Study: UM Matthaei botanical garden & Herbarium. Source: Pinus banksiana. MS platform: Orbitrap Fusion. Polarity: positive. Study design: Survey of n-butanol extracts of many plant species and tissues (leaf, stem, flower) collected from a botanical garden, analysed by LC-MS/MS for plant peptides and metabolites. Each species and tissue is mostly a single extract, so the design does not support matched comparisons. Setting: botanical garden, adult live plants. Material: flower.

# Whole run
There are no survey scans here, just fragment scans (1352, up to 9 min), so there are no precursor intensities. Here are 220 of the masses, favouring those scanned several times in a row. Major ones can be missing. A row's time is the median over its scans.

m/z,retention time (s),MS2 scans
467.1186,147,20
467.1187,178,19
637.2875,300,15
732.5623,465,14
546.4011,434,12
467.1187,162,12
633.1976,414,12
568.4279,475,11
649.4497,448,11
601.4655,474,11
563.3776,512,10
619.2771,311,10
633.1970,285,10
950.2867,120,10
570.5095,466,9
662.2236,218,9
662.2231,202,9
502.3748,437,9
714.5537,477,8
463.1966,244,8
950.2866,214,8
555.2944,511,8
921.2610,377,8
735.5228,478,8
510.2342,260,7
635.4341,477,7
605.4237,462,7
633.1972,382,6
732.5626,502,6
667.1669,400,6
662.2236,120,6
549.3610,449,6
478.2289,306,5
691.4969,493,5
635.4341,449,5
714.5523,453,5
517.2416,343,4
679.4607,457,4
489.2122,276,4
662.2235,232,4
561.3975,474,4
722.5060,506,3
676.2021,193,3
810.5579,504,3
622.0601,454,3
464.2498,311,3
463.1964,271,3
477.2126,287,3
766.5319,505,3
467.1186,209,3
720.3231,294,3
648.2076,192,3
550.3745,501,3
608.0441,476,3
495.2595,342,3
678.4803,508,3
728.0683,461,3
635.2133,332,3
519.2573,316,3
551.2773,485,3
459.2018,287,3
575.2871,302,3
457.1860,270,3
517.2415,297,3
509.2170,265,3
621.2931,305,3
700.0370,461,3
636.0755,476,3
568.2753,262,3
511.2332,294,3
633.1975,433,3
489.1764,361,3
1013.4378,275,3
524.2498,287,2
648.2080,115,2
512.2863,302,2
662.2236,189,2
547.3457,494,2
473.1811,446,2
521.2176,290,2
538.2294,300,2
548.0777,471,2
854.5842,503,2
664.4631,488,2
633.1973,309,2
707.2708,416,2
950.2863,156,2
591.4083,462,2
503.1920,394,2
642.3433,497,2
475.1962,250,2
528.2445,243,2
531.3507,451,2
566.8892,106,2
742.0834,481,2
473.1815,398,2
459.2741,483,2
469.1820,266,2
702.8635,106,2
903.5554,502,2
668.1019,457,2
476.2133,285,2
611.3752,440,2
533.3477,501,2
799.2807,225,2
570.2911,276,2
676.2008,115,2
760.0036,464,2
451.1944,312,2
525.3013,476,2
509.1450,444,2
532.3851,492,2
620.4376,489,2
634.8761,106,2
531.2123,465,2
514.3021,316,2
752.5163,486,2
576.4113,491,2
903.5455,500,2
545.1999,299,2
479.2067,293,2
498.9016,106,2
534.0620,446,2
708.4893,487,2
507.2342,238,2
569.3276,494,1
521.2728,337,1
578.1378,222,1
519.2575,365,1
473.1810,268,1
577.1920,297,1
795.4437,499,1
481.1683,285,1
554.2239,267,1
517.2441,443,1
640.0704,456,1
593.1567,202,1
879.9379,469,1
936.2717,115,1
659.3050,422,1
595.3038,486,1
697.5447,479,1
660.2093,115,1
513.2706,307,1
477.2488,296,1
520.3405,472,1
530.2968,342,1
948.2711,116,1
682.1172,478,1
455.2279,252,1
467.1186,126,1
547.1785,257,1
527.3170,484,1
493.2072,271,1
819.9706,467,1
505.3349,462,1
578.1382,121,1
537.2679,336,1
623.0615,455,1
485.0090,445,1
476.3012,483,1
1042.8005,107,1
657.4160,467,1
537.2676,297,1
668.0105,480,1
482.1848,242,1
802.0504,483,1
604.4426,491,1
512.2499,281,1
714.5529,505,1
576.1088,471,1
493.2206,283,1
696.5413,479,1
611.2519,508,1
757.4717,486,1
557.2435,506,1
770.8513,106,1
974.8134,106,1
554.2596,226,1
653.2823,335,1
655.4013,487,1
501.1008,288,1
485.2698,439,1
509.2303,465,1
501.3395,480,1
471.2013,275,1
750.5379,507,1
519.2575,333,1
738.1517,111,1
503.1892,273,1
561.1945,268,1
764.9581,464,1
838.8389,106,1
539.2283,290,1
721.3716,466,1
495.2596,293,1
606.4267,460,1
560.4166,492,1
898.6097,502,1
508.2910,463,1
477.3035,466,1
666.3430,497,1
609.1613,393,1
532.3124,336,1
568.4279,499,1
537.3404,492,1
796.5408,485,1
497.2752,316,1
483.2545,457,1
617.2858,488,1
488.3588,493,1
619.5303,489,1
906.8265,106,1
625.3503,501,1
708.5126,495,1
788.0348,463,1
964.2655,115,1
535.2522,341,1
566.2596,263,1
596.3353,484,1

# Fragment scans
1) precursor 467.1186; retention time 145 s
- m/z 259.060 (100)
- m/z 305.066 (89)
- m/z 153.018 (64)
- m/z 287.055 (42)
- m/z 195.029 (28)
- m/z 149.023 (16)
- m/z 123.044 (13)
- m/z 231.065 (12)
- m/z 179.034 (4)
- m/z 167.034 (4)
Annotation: C21H22O12, seen as [M+H]+. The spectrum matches Taxifolin 7-glucoside, O=C1c2c(O)cc(OC3OC(CO)C(O)C(O)C3O)cc2OC(c2ccc(O)c(O)c2)C1O (MSI level 2). Isomers are not excluded.
Peak assignments:
  123.044: C7H7O2+
  149.023: C8H5O3+
  153.018: C7H5O4+
  195.029: C9H7O5+
  231.065: C13H11O4+
  259.060: C14H11O5+
  287.055: C15H11O6+
  305.066: C15H13O7+

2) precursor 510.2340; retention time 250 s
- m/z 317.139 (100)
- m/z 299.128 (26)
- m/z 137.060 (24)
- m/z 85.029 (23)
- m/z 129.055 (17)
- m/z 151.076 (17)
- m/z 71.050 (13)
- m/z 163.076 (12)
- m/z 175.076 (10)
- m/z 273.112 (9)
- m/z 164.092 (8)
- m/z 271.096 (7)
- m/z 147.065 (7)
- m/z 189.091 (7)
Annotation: [M+NH4]+ of C25H32O10. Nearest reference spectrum Massonianoside B, COc1cc(C2Oc3c(O)cc(CCCO)cc3C2CO)ccc1OC1OC(C)C(O)C(O)C1O; the fit is partial, so an isomer is as likely.
Peak assignments:
  71.050: C4H7O+
  85.029: C4H5O2+
  129.055: C6H9O3+
  137.060: C8H9O2+
  147.065: C6H11O4+
  151.076: C9H11O2+
  163.076: C10H11O2+
  164.092: C6H14NO4+
  175.076: C11H11O2+
  189.091: C12H13O2+
  271.096: C16H15O4+
  273.112: C16H17O4+
  299.128: C18H19O4+
  317.139: C18H21O5+

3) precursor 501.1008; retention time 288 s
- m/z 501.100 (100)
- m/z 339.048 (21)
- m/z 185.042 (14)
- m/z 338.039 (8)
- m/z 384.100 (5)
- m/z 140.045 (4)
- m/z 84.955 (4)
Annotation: [M+Na]+ of C22H22O12; a weak lead is Isorhamnetin-3-O-glucoside, COc1cc(-c2oc3cc(O)cc(O)c3c(=O)c2OC2OC(CO)C(O)C(O)C2O)ccc1O or something close to it.
Peak assignments:
  185.042: C6H10NaO5+
  338.039: C16H11NaO7+•
  339.048: C16H12NaO7+
  501.100: C22H22NaO12+ (precursor)

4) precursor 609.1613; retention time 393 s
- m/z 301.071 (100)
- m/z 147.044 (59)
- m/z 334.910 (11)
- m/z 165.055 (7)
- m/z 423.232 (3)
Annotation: [M+H]+ of C31H28O13; a weak lead is COc1cc(O)c2c(=O)c(OC3OC(COC(=O)C=Cc4ccc(O)cc4)C(O)C(O)C3O)c(-c3ccc(O)cc3)oc2c1 or something close to it.
Peak assignments:
  147.044: C9H7O2+
  165.055: C9H9O3+
  301.071: C16H13O6+
Candidates for C31H28O13 [M+H]+, with the chance of each:
  COc1cc(O)c2c(=O)c(OC3OC(COC(=O)C=Cc4ccc(O)cc4)C(O)C(O)C3O)c(-c3ccc(O)cc3)oc2c1 13%
  COc1ccc(-c2oc3cc(O)cc(O)c3c(=O)c2OC2OC(COC(=O)C=Cc3ccc(O)cc3)C(O)C(O)C2O)cc1 7%
  other 80%

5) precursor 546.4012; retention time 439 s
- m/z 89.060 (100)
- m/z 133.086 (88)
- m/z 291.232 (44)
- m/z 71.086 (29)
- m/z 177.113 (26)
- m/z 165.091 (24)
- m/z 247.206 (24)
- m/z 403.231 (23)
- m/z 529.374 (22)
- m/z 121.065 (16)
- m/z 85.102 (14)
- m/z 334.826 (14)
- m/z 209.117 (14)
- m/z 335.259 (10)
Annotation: [M+NH4]+ of C29H52O8; a weak lead is CCCCCCCCCc1ccc(OCCOCCOCCOCCOCCOCCOCCO)cc1 or something close to it.
Peak assignments:
  71.086: C5H11+
  85.102: C6H13+
  121.065: C8H9O+
  165.091: C10H13O2+
  209.117: C12H17O3+
  247.206: C17H27O+
  291.232: C19H31O2+
  529.374: C29H53O8+ (NH3 lost)
Candidates for C29H52O8 [M+NH4]+, with the chance of each:
  CCCCCCCCCc1ccc(OCCOCCOCCOCCOCCOCCOCCO)cc1 22%
  CCCCCCC(C)(C)c1ccc(OCCOCCOCCOCCOCCOCCOCCO)cc1 18%
  other 60%

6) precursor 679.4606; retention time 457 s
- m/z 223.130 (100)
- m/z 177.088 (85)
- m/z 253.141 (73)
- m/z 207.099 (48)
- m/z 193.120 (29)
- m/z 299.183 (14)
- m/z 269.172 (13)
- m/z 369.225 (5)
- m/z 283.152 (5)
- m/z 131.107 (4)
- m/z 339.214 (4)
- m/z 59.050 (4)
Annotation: [M+Na]+ of C33H68O12, probably PPG (11), CC(O)COC(C)COC(C)COC(C)COC(C)COC(C)COC(C)COC(C)COC(C)COC(C)COC(C)CO. Another ion of the same compound would help confirm this.
Peak assignments:
  131.107: C7H15O2+
  269.172: C13H26NaO4+
  299.183: C14H28NaO5+

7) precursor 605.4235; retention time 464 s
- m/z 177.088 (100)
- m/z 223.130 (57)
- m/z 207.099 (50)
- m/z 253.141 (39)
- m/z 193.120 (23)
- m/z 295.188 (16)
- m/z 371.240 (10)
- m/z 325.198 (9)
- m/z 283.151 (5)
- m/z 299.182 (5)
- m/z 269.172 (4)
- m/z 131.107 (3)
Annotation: Likely Polidocanol, CCCCCCCCCCCCOCCOCCOCCOCCOCCOCCOCCOCCOCCO or a close isomer (C30H62O10, [M+Na]+). Another ion of the same compound would help confirm this.
Peak assignments:
  299.182: C14H28NaO5+
  371.240: C18H36NaO6+

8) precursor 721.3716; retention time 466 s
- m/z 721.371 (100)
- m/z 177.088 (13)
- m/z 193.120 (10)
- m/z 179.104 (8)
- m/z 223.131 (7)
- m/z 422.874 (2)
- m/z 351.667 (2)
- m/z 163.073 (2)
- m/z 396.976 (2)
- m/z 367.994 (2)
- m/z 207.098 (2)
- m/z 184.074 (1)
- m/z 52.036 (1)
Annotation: [M+Na]+ of C43H54O8; a weak lead is CCCCOCC(O)COc1ccc(C(C)(C)c2ccc(OCC(O)COc3ccc(C(C)(C)c4ccc(OCC5CO5)cc4)cc3)cc2)cc1 or something close to it. Another ion of the same compound would help confirm this.
Peak assignments:
  163.073: C8H12NaO2+
  177.088: C9H14NaO2+
  179.104: C9H16NaO2+
  193.120: C10H18NaO2+
  207.098: C10H16NaO3+
  223.131: C11H20NaO3+
  721.371: C43H54NaO8+ (precursor)

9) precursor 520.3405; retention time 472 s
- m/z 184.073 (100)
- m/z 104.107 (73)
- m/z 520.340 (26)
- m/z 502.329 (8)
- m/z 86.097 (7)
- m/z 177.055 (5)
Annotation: Lipid: LPC 18:2 (C26H50NO7P, [M+H]+).
Peak assignments:
  86.097: C5H12N+
  104.107: C5H14NO+
  177.055: C10H9O3+
  184.073: C5H15NO4P+
  502.329: C26H49NO6P+ (H2O lost)
  520.340: C26H51NO7P+ (precursor)

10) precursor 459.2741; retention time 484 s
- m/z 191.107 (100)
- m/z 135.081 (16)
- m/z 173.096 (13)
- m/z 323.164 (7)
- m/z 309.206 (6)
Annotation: [M+H]+ of C27H38O6, probably CCCCOCCOCC(O)COc1ccc(C(C)(C)c2ccc(OCC3CO3)cc2)cc1.
Peak assignments:
  135.081: C9H11O+
  173.096: C12H13O+
  191.107: C12H15O2+ (*C(C)(C)c1ccc(OCC2CO2)cc1)
  309.206: C18H29O4+ (*C(C)(C)c1ccc(OCC(O)COCCOCCCC)cc1)
Candidates for C27H38O6 [M+H]+, with the chance of each:
  CCCCOCCOCC(O)COc1ccc(C(C)(C)c2ccc(OCC3CO3)cc2)cc1 71%
  other 29%

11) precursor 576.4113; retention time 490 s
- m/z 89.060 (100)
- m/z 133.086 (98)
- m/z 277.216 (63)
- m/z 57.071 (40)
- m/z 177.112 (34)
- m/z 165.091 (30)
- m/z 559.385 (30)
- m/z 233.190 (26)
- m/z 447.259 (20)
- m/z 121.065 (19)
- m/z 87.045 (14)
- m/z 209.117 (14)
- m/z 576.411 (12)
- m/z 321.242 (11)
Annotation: Tentatively Anapoe-X-114, CC(C)(C)CC(C)(C)c1ccc(OCCOCCOCCOCCOCCOCCOCCOCCO)cc1 (C30H54O9, [M+NH4]+).
Peak assignments:
  57.071: C4H9+
  87.045: C4H7O2+
  89.060: C4H9O2+
  121.065: C8H9O+
  133.086: C6H13O3+
  165.091: C10H13O2+
  177.112: C8H17O4+
  209.117: C12H17O3+
  233.190: C16H25O+
  277.216: C18H29O2+
  447.259: C22H39O9+
  559.385: C30H55O9+ (NH3 lost)
  576.411: C30H58NO9+ (precursor)
Candidates for C30H54O9 [M+NH4]+, with the chance of each:
  Anapoe-X-114, CC(C)(C)CC(C)(C)c1ccc(OCCOCCOCCOCCOCCOCCOCCOCCO)cc1 54%
  CCCCCCCCc1ccc(OCCOCCOCCOCCOCCOCCOCCOCCO)cc1 11%
  other 35%

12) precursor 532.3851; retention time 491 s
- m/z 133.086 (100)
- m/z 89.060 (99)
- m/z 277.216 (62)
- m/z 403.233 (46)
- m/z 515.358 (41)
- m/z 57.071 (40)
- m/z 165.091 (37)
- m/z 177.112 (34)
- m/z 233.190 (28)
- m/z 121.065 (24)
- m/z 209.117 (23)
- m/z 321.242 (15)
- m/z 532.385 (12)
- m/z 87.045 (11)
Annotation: [M+NH4]+ of C28H50O8, probably CC(C)(C)CC(C)(C)c1ccc(OCCOCCOCCOCCOCCOCCOCCO)cc1. Likely class: Benzene and substituted derivatives.
Peak assignments:
  57.071: C4H9+ (*C(C)(C)C)
  87.045: C4H7O2+
  121.065: C8H9O+
  165.091: C10H13O2+
  209.117: C12H17O3+
  233.190: C16H25O+ (*CCOc1ccc(C(C)(C)CC(C)(C)C)cc1)
  277.216: C18H29O2+ (*CCOCCOc1ccc(C(C)(C)CC(C)(C)C)cc1)
  403.233: C20H35O8+ (*c1ccc(OCCOCCOCCOCCOCCOCCOCCO)cc1)
  515.358: C28H51O8+ (NH3 lost)
  532.385: C28H54NO8+ (precursor)
Candidates for C28H50O8 [M+NH4]+, with the chance of each:
  CC(C)(C)CC(C)(C)c1ccc(OCCOCCOCCOCCOCCOCCOCCO)cc1 79%
  other 21%

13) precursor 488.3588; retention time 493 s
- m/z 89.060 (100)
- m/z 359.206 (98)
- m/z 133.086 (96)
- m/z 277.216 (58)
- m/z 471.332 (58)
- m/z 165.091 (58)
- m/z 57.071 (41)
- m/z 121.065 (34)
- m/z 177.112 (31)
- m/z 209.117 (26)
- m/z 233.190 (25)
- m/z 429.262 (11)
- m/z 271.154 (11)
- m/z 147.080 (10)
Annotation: [M+NH4]+ of C26H46O7, probably CC(C)(C)CC(C)(C)c1ccc(OCCOCCOCCOCCOCCOCCO)cc1. Likely class: Benzene and substituted derivatives.
Peak assignments:
  57.071: C4H9+ (*C(C)(C)C)
  121.065: C8H9O+
  147.080: C10H11O+
  165.091: C10H13O2+
  209.117: C12H17O3+
  233.190: C16H25O+ (*CCOc1ccc(C(C)(C)CC(C)(C)C)cc1)
  271.154: C14H23O5+
  359.206: C18H31O7+ (*c1ccc(OCCOCCOCCOCCOCCOCCO)cc1)
  471.332: C26H47O7+ (NH3 lost)
Candidates for C26H46O7 [M+NH4]+, with the chance of each:
  CC(C)(C)CC(C)(C)c1ccc(OCCOCCOCCOCCOCCOCCO)cc1 78%
  other 22%

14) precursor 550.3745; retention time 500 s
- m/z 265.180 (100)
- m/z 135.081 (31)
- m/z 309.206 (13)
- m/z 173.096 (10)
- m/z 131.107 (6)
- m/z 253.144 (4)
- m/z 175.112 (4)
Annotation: Tentatively CCCCOCCOCC(O)COc1ccc(C(C)(C)c2ccc(OCC(O)COCCCC)cc2)cc1 (C31H48O7, [M+NH4]+).
Peak assignments:
  131.107: C7H15O2+
  135.081: C9H11O+
  173.096: C12H13O+
  253.144: C14H21O4+
  265.180: C16H25O3+
  309.206: C18H29O4+
Candidates for C31H48O7 [M+NH4]+, with the chance of each:
  CCCCOCCOCC(O)COc1ccc(C(C)(C)c2ccc(OCC(O)COCCCC)cc2)cc1 65%
  CC(C)COCCOCC(O)COc1ccc(C(C)(C)c2ccc(OCC(O)COCC(C)C)cc2)cc1 (in silico) 3%
  other 32%

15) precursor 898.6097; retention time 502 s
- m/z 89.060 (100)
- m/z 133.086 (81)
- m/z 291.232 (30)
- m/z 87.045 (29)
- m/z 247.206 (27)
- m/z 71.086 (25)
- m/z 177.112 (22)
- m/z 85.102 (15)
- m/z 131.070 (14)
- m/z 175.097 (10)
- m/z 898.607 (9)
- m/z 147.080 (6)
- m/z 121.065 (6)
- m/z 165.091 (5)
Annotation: [M+NH4]+ of C45H84O16; a weak lead is CCCCCCCCCc1ccc(OCCOCCOCCOCCOCCOCCOCCOCCOCCOCCOCCOCCOCCOCCOCCO)cc1 or something close to it.
Peak assignments:
  71.086: C5H11+
  85.102: C6H13+
  87.045: C4H7O2+
  89.060: C4H9O2+
  121.065: C8H9O+
  131.070: C6H11O3+
  133.086: C6H13O3+
  147.080: C10H11O+
  165.091: C10H13O2+
  175.097: C8H15O4+
  177.112: C8H17O4+
  247.206: C17H27O+
  291.232: C19H31O2+
  898.607: C45H88NO16+ (precursor)
Candidates for C45H84O16 [M+NH4]+, with the chance of each:
  CCCCCCCCCc1ccc(OCCOCCOCCOCCOCCOCCOCCOCCOCCOCCOCCOCCOCCOCCOCCO)cc1 39%
  CCC(C)CCC(CC)c1ccc(OCCOCCOCCOCCOCCOCCOCCOCCOCCOCCOCCOCCOCCOCCOCCO)cc1 4%
  other 57%

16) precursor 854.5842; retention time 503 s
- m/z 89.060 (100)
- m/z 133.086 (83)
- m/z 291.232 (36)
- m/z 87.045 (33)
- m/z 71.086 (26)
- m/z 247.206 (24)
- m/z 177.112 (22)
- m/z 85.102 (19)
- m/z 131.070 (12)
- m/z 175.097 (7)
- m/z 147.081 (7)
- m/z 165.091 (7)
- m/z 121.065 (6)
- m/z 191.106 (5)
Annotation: [M+NH4]+ of C43H80O15; a weak lead is CCCCCCCCCc1ccc(OCCOCCOCCOCCOCCOCCOCCOCCOCCOCCOCCOCCOCCOCCO)cc1 or something close to it.
Peak assignments:
  71.086: C5H11+
  85.102: C6H13+
  87.045: C4H7O2+
  89.060: C4H9O2+
  121.065: C8H9O+
  131.070: C6H11O3+
  133.086: C6H13O3+
  147.081: C10H11O+
  165.091: C10H13O2+
  175.097: C8H15O4+
  177.112: C8H17O4+
  191.106: C12H15O2+
  247.206: C17H27O+
  291.232: C19H31O2+
Candidates for C43H80O15 [M+NH4]+, with the chance of each:
  CCCCCCCCCc1ccc(OCCOCCOCCOCCOCCOCCOCCOCCOCCOCCOCCOCCOCCOCCO)cc1 33%
  CCC(C)CCC(CC)c1ccc(OCCOCCOCCOCCOCCOCCOCCOCCOCCOCCOCCOCCOCCOCCO)cc1 6%
  CCCCCCC(C)(C)c1ccc(OCCOCCOCCOCCOCCOCCOCCOCCOCCOCCOCCOCCOCCOCCO)cc1 4%
  other 57%

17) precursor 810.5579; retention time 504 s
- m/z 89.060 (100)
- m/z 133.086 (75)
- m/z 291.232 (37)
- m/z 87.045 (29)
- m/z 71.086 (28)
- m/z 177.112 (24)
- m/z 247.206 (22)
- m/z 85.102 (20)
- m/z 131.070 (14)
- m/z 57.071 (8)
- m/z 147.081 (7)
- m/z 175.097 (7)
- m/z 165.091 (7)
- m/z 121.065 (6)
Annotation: [M+NH4]+ of C41H76O14; a weak lead is CCCCCCCCCc1ccc(OCCOCCOCCOCCOCCOCCOCCOCCOCCOCCOCCOCCOCCO)cc1 or something close to it.
Peak assignments:
  57.071: C4H9+
  71.086: C5H11+
  85.102: C6H13+
  87.045: C4H7O2+
  89.060: C4H9O2+
  121.065: C8H9O+
  131.070: C6H11O3+
  133.086: C6H13O3+
  147.081: C10H11O+
  165.091: C10H13O2+
  175.097: C8H15O4+
  177.112: C8H17O4+
  247.206: C17H27O+
  291.232: C19H31O2+
Candidates for C41H76O14 [M+NH4]+, with the chance of each:
  CCCCCCCCCc1ccc(OCCOCCOCCOCCOCCOCCOCCOCCOCCOCCOCCOCCOCCO)cc1 23%
  CCCCCCC(C)(C)c1ccc(OCCOCCOCCOCCOCCOCCOCCOCCOCCOCCOCCOCCOCCO)cc1 5%
  CCC(C)CCC(CC)c1ccc(OCCOCCOCCOCCOCCOCCOCCOCCOCCOCCOCCOCCOCCO)cc1 5%
  CCCCCC(C)(CC)c1ccc(OCCOCCOCCOCCOCCOCCOCCOCCOCCOCCOCCOCCOCCO)cc1 3%
  other 64%

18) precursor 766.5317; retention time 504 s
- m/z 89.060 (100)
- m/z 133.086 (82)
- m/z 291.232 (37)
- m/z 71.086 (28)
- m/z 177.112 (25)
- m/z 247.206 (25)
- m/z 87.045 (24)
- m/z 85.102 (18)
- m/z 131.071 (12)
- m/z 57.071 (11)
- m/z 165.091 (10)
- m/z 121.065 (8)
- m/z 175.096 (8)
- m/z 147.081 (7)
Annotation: [M+NH4]+ of C39H72O13; a weak lead is CCCCCCCCCc1ccc(OCCOCCOCCOCCOCCOCCOCCOCCOCCOCCOCCOCCO)cc1 or something close to it.
Peak assignments:
  57.071: C4H9+
  71.086: C5H11+
  85.102: C6H13+
  87.045: C4H7O2+
  89.060: C4H9O2+
  121.065: C8H9O+
  131.071: C6H11O3+
  133.086: C6H13O3+
  147.081: C10H11O+
  165.091: C10H13O2+
  175.096: C8H15O4+
  177.112: C8H17O4+
  247.206: C17H27O+
  291.232: C19H31O2+
Candidates for C39H72O13 [M+NH4]+, with the chance of each:
  CCCCCCCCCc1ccc(OCCOCCOCCOCCOCCOCCOCCOCCOCCOCCOCCOCCO)cc1 33%
  CCCCCCC(C)(C)c1ccc(OCCOCCOCCOCCOCCOCCOCCOCCOCCOCCOCCOCCO)cc1 4%
  other 63%

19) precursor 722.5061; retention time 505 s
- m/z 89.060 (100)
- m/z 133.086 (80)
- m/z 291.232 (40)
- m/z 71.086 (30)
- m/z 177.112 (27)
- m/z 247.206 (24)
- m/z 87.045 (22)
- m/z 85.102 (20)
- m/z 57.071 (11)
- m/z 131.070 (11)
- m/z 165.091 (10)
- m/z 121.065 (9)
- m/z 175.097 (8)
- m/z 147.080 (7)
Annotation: [M+NH4]+ of C37H68O12; a weak lead is CCCCCCCCCc1ccc(OCCOCCOCCOCCOCCOCCOCCOCCOCCOCCOCCO)cc1 or something close to it. Likely class: Phenol ethers.
Peak assignments:
  57.071: C4H9+
  71.086: C5H11+
  85.102: C6H13+
  87.045: C4H7O2+
  89.060: C4H9O2+
  121.065: C8H9O+
  131.070: C6H11O3+
  133.086: C6H13O3+
  147.080: C10H11O+
  165.091: C10H13O2+
  175.097: C8H15O4+
  177.112: C8H17O4+
  247.206: C17H27O+
  291.232: C19H31O2+
Candidates for C37H68O12 [M+NH4]+, with the chance of each:
  CCCCCCCCCc1ccc(OCCOCCOCCOCCOCCOCCOCCOCCOCCOCCOCCO)cc1 37%
  CCCCCCC(C)(C)c1ccc(OCCOCCOCCOCCOCCOCCOCCOCCOCCOCCOCCO)cc1 11%
  CCC(C)CCC(CC)c1ccc(OCCOCCOCCOCCOCCOCCOCCOCCOCCOCCOCCO)cc1 6%
  other 46%

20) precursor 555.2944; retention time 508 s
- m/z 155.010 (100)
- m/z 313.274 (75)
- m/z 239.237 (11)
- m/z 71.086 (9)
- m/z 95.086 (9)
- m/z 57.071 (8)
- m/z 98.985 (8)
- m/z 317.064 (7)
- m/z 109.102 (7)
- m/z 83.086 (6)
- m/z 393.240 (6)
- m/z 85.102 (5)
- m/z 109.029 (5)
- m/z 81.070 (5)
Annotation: Lipid LPI 16:0 (C25H49O12P, [M+H-H2O]+); chains and positions are not fixed.
Peak assignments:
  57.071: C4H9+
  71.086: C5H11+
  81.070: C6H9+
  83.086: C6H11+
  85.102: C6H13+
  95.086: C7H11+
  98.985: H4O4P+
  109.029: C6H5O2+
  109.102: C8H13+
  155.010: C3H8O5P+
  239.237: C16H31O+
  313.274: C19H37O3+
  317.064: C9H18O10P+
  393.240: C19H38O6P+

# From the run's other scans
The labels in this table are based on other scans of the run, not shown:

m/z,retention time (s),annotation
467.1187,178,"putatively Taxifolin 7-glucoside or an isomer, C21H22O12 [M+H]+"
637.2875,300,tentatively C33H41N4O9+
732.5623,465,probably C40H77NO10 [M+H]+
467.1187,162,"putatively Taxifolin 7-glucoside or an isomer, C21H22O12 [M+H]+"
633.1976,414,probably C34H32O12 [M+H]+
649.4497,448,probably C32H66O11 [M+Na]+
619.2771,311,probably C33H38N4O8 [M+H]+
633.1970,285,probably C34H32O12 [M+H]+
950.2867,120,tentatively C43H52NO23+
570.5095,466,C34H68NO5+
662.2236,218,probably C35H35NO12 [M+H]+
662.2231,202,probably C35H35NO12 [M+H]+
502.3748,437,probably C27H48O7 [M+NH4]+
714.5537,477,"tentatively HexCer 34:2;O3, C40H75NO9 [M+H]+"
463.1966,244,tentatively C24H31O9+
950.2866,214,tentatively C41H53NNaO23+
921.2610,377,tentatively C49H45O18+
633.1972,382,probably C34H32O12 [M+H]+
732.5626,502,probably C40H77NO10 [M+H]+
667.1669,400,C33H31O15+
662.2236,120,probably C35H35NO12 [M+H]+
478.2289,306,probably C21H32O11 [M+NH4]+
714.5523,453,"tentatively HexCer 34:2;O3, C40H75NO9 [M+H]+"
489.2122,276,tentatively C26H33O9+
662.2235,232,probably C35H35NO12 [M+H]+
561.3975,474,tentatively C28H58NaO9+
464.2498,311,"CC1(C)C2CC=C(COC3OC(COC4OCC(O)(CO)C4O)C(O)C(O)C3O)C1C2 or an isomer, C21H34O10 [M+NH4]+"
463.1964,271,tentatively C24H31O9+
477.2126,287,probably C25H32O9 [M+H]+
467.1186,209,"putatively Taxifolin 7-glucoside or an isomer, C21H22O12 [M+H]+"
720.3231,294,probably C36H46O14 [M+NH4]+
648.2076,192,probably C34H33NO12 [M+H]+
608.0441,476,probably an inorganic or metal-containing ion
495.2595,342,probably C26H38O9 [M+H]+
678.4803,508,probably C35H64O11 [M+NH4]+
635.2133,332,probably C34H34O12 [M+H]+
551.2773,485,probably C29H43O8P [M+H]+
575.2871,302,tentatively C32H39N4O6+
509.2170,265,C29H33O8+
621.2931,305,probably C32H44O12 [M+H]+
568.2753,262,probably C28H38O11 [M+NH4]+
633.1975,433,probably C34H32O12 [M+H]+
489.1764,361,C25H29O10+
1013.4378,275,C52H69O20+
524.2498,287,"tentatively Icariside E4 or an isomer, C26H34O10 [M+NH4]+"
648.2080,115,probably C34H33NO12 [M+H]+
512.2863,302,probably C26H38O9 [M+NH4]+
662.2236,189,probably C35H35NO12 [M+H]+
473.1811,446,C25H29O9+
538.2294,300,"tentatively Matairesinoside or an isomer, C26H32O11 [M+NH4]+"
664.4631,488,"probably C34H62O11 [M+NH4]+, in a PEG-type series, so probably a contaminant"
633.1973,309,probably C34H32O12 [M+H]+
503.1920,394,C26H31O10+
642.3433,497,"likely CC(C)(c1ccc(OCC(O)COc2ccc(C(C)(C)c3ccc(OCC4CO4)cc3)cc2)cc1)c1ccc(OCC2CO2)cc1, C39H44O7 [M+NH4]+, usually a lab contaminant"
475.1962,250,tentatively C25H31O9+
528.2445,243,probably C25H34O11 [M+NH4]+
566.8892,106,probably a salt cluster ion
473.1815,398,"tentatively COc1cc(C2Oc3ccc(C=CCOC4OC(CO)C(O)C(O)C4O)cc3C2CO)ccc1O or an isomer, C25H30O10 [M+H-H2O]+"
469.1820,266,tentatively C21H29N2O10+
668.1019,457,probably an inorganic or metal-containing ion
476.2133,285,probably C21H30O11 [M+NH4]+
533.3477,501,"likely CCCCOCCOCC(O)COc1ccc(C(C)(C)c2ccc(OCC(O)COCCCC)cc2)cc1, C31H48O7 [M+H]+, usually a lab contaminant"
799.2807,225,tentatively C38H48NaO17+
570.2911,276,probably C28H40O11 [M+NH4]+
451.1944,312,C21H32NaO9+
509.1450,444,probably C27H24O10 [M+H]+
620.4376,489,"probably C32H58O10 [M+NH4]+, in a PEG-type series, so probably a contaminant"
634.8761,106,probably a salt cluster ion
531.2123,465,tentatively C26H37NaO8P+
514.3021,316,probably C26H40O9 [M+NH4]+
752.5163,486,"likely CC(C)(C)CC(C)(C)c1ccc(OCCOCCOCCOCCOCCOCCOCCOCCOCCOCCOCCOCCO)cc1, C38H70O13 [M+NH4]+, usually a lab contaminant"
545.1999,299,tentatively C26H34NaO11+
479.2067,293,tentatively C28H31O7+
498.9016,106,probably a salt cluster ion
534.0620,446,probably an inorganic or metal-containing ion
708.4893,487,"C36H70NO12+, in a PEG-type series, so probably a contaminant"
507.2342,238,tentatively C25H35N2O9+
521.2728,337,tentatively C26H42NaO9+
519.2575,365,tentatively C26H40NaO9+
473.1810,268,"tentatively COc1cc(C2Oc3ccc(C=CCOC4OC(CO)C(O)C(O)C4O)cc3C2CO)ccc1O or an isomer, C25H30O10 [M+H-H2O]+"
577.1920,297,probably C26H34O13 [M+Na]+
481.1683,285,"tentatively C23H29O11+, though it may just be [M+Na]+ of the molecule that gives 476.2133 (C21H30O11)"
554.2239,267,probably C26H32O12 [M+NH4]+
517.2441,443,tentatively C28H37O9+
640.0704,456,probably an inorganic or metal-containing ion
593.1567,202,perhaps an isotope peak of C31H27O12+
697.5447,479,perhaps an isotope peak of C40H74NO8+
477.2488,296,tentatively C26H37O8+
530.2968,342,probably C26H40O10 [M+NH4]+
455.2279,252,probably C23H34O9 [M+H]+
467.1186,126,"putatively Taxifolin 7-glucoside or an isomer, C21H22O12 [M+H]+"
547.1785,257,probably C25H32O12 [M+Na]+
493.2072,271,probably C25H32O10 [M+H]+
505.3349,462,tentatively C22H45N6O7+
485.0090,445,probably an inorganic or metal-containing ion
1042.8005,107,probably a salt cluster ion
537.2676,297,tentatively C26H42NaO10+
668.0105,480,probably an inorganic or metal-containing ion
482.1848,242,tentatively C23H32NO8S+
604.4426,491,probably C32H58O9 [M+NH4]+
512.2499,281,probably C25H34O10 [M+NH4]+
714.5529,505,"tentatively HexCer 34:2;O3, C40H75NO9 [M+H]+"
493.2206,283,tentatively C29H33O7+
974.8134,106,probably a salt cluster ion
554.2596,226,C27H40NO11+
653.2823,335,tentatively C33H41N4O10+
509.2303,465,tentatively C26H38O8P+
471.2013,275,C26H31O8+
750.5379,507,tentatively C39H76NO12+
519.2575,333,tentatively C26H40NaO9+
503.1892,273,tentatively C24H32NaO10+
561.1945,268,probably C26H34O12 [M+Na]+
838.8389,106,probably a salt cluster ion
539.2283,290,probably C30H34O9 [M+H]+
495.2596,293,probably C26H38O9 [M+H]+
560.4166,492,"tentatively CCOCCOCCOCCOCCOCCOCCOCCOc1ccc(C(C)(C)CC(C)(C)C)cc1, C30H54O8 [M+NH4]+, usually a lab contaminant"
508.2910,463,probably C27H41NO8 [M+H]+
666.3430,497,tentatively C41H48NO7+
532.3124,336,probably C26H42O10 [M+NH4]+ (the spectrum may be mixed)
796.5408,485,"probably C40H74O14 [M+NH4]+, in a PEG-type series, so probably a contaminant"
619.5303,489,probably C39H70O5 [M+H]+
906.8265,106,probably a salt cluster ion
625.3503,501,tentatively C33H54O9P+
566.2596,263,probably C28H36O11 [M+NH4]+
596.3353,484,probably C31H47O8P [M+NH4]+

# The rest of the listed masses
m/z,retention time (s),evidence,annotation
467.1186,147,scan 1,"putatively Taxifolin 7-glucoside or an isomer, C21H22O12 [M+H]+"
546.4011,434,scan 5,"tentatively CCCCCCCCCc1ccc(OCCOCCOCCOCCOCCOCCOCCO)cc1 or an isomer, C29H52O8 [M+NH4]+, usually a lab contaminant"
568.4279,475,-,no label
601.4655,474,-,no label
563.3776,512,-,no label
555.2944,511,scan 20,"LPI 16:0, C25H49O12P [M+H-H2O]+"
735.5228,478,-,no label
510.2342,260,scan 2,"tentatively Massonianoside B or an isomer, C25H32O10 [M+NH4]+"
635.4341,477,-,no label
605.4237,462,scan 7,"likely Polidocanol or an isomer, C30H62O10 [M+Na]+, usually a lab contaminant"
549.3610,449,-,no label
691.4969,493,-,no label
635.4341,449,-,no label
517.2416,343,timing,probably [M+Na]+ of the molecule that gives 495.2595 (C26H38O9)
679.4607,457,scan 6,"likely PPG (11), C33H68O12 [M+Na]+, usually a lab contaminant"
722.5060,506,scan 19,"tentatively CCCCCCCCCc1ccc(OCCOCCOCCOCCOCCOCCOCCOCCOCCOCCOCCO)cc1 or an isomer, C37H68O12 [M+NH4]+, usually a lab contaminant"
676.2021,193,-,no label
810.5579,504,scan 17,"tentatively CCCCCCCCCc1ccc(OCCOCCOCCOCCOCCOCCOCCOCCOCCOCCOCCOCCOCCO)cc1 or an isomer, C41H76O14 [M+NH4]+, usually a lab contaminant"
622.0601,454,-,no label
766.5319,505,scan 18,"tentatively CCCCCCCCCc1ccc(OCCOCCOCCOCCOCCOCCOCCOCCOCCOCCOCCOCCO)cc1 or an isomer, C39H72O13 [M+NH4]+, usually a lab contaminant"
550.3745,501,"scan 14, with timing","probably [M+NH4]+ of the molecule that gives 533.3477 (C31H48O7), usually a lab contaminant"
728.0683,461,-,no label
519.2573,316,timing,probably [M+Na]+ of the molecule that gives 514.3021 (C26H40O9)
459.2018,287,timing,probably [M+H-H2O]+ of the molecule that gives 477.2126 (C25H32O9)
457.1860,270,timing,probably [M+H-2H2O]+ of the molecule that gives 493.2072 (C25H32O10)
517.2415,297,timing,probably [M+Na]+ of the molecule that gives 495.2596 (C26H38O9)
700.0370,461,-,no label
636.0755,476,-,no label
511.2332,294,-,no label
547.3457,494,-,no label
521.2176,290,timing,probably [M+H-H2O]+ of the molecule that gives 539.2283 (C30H34O9)
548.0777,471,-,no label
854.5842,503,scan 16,"tentatively CCCCCCCCCc1ccc(OCCOCCOCCOCCOCCOCCOCCOCCOCCOCCOCCOCCOCCOCCO)cc1 or an isomer, C43H80O15 [M+NH4]+, usually a lab contaminant"
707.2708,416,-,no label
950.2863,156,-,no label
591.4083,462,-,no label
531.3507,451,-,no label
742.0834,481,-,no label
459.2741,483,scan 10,"likely CCCCOCCOCC(O)COc1ccc(C(C)(C)c2ccc(OCC3CO3)cc2)cc1, C27H38O6 [M+H]+, usually a lab contaminant"
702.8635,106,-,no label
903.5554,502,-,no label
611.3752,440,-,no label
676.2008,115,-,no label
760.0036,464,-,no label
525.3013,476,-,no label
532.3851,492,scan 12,"likely CC(C)(C)CC(C)(C)c1ccc(OCCOCCOCCOCCOCCOCCOCCO)cc1, C28H50O8 [M+NH4]+, usually a lab contaminant"
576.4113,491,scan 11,"tentatively Anapoe-X-114, C30H54O9 [M+NH4]+, usually a lab contaminant"
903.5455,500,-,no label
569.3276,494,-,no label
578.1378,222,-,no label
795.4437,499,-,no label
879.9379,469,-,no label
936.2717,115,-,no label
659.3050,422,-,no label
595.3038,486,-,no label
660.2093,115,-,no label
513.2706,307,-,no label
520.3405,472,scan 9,"LPC 18:2, C26H50NO7P [M+H]+"
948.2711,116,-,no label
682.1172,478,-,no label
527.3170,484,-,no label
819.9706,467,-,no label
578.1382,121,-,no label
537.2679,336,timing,probably [M+Na]+ of the molecule that gives 532.3124 (C26H42O10)
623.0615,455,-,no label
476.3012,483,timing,"probably [M+NH4]+ of the molecule that gives 459.2741 (C27H38O6), usually a lab contaminant"
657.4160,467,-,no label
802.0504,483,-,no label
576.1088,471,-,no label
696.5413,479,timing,probably [M+H-H2O]+ of the molecule that gives 714.5537 (tentatively HexCer 34:2;O3)
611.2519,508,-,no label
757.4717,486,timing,"probably [M+Na]+ of the molecule that gives 752.5163 (C38H70O13), usually a lab contaminant"
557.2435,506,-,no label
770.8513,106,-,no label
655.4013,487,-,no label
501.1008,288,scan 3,"tentatively Isorhamnetin-3-O-glucoside or an isomer, C22H22O12 [M+Na]+"
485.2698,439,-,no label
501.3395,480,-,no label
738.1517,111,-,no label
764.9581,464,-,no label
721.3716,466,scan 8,"tentatively CCCCOCC(O)COc1ccc(C(C)(C)c2ccc(OCC(O)COc3ccc(C(C)(C)c4ccc(OCC5CO5)cc4)cc3)cc2)cc1 or an isomer, C43H54O8 [M+Na]+"
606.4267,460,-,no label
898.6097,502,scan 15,"tentatively CCCCCCCCCc1ccc(OCCOCCOCCOCCOCCOCCOCCOCCOCCOCCOCCOCCOCCOCCOCCO)cc1 or an isomer, C45H84O16 [M+NH4]+, usually a lab contaminant"
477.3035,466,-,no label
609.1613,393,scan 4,"tentatively COc1cc(O)c2c(=O)c(OC3OC(COC(=O)C=Cc4ccc(O)cc4)C(O)C(O)C3O)c(-c3ccc(O)cc3)oc2c1 or an isomer, C31H28O13 [M+H]+"
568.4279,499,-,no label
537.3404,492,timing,"probably [M+Na]+ of the molecule that gives 532.3851 (C28H50O8), usually a lab contaminant"
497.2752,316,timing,probably [M+H]+ of the molecule that gives 514.3021 (C26H40O9)
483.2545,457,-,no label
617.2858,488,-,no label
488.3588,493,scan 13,"likely CC(C)(C)CC(C)(C)c1ccc(OCCOCCOCCOCCOCCOCCO)cc1, C26H46O7 [M+NH4]+, usually a lab contaminant"
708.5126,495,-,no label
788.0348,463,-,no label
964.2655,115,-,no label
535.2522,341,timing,probably [M+Na]+ of the molecule that gives 530.2968 (C26H40O10)

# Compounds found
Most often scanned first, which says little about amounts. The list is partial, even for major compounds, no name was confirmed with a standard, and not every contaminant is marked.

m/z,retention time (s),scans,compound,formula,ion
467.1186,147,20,putatively Taxifolin 7-glucoside or an isomer,C21H22O12,[M+H]+
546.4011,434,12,"tentatively CCCCCCCCCc1ccc(OCCOCCOCCOCCOCCOCCOCCO)cc1 or an isomer, usually a lab contaminant",C29H52O8,[M+NH4]+
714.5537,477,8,tentatively HexCer 34:2;O3,C40H75NO9,[M+H]+
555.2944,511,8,LPI 16:0,C25H49O12P,[M+H-H2O]+
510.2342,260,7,tentatively Massonianoside B or an isomer,C25H32O10,[M+NH4]+
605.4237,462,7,"likely Polidocanol or an isomer, usually a lab contaminant",C30H62O10,[M+Na]+
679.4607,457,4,"likely PPG (11), usually a lab contaminant",C33H68O12,[M+Na]+
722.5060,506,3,"tentatively CCCCCCCCCc1ccc(OCCOCCOCCOCCOCCOCCOCCOCCOCCOCCOCCO)cc1 or an isomer, usually a lab contaminant",C37H68O12,[M+NH4]+
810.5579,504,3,"tentatively CCCCCCCCCc1ccc(OCCOCCOCCOCCOCCOCCOCCOCCOCCOCCOCCOCCOCCO)cc1 or an isomer, usually a lab contaminant",C41H76O14,[M+NH4]+
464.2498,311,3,CC1(C)C2CC=C(COC3OC(COC4OCC(O)(CO)C4O)C(O)C(O)C3O)C1C2 or an isomer,C21H34O10,[M+NH4]+
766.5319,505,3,"tentatively CCCCCCCCCc1ccc(OCCOCCOCCOCCOCCOCCOCCOCCOCCOCCOCCOCCO)cc1 or an isomer, usually a lab contaminant",C39H72O13,[M+NH4]+
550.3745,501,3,"likely CCCCOCCOCC(O)COc1ccc(C(C)(C)c2ccc(OCC(O)COCCCC)cc2)cc1, usually a lab contaminant",C31H48O7,probably [M+NH4]+
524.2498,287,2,tentatively Icariside E4 or an isomer,C26H34O10,[M+NH4]+
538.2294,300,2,tentatively Matairesinoside or an isomer,C26H32O11,[M+NH4]+
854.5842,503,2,"tentatively CCCCCCCCCc1ccc(OCCOCCOCCOCCOCCOCCOCCOCCOCCOCCOCCOCCOCCOCCO)cc1 or an isomer, usually a lab contaminant",C43H80O15,[M+NH4]+
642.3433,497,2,"likely CC(C)(c1ccc(OCC(O)COc2ccc(C(C)(C)c3ccc(OCC4CO4)cc3)cc2)cc1)c1ccc(OCC2CO2)cc1, usually a lab contaminant",C39H44O7,[M+NH4]+
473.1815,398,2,tentatively COc1cc(C2Oc3ccc(C=CCOC4OC(CO)C(O)C(O)C4O)cc3C2CO)ccc1O or an isomer,C25H30O10,[M+H-H2O]+
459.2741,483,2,"likely CCCCOCCOCC(O)COc1ccc(C(C)(C)c2ccc(OCC3CO3)cc2)cc1, usually a lab contaminant",C27H38O6,[M+H]+
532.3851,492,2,"likely CC(C)(C)CC(C)(C)c1ccc(OCCOCCOCCOCCOCCOCCOCCO)cc1, usually a lab contaminant",C28H50O8,[M+NH4]+
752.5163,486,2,"likely CC(C)(C)CC(C)(C)c1ccc(OCCOCCOCCOCCOCCOCCOCCOCCOCCOCCOCCOCCO)cc1, usually a lab contaminant",C38H70O13,[M+NH4]+
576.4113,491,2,"tentatively Anapoe-X-114, usually a lab contaminant",C30H54O9,[M+NH4]+
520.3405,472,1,LPC 18:2,C26H50NO7P,[M+H]+
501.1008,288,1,tentatively Isorhamnetin-3-O-glucoside or an isomer,C22H22O12,[M+Na]+
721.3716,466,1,tentatively CCCCOCC(O)COc1ccc(C(C)(C)c2ccc(OCC(O)COc3ccc(C(C)(C)c4ccc(OCC5CO5)cc4)cc3)cc2)cc1 or an isomer,C43H54O8,[M+Na]+
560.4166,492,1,"tentatively CCOCCOCCOCCOCCOCCOCCOCCOc1ccc(C(C)(C)CC(C)(C)C)cc1, usually a lab contaminant",C30H54O8,[M+NH4]+
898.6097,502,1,"tentatively CCCCCCCCCc1ccc(OCCOCCOCCOCCOCCOCCOCCOCCOCCOCCOCCOCCOCCOCCOCCO)cc1 or an isomer, usually a lab contaminant",C45H84O16,[M+NH4]+
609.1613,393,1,tentatively COc1cc(O)c2c(=O)c(OC3OC(COC(=O)C=Cc4ccc(O)cc4)C(O)C(O)C3O)c(-c3ccc(O)cc3)oc2c1 or an isomer,C31H28O13,[M+H]+
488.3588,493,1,"likely CC(C)(C)CC(C)(C)c1ccc(OCCOCCOCCOCCOCCOCCO)cc1, usually a lab contaminant",C26H46O7,[M+NH4]+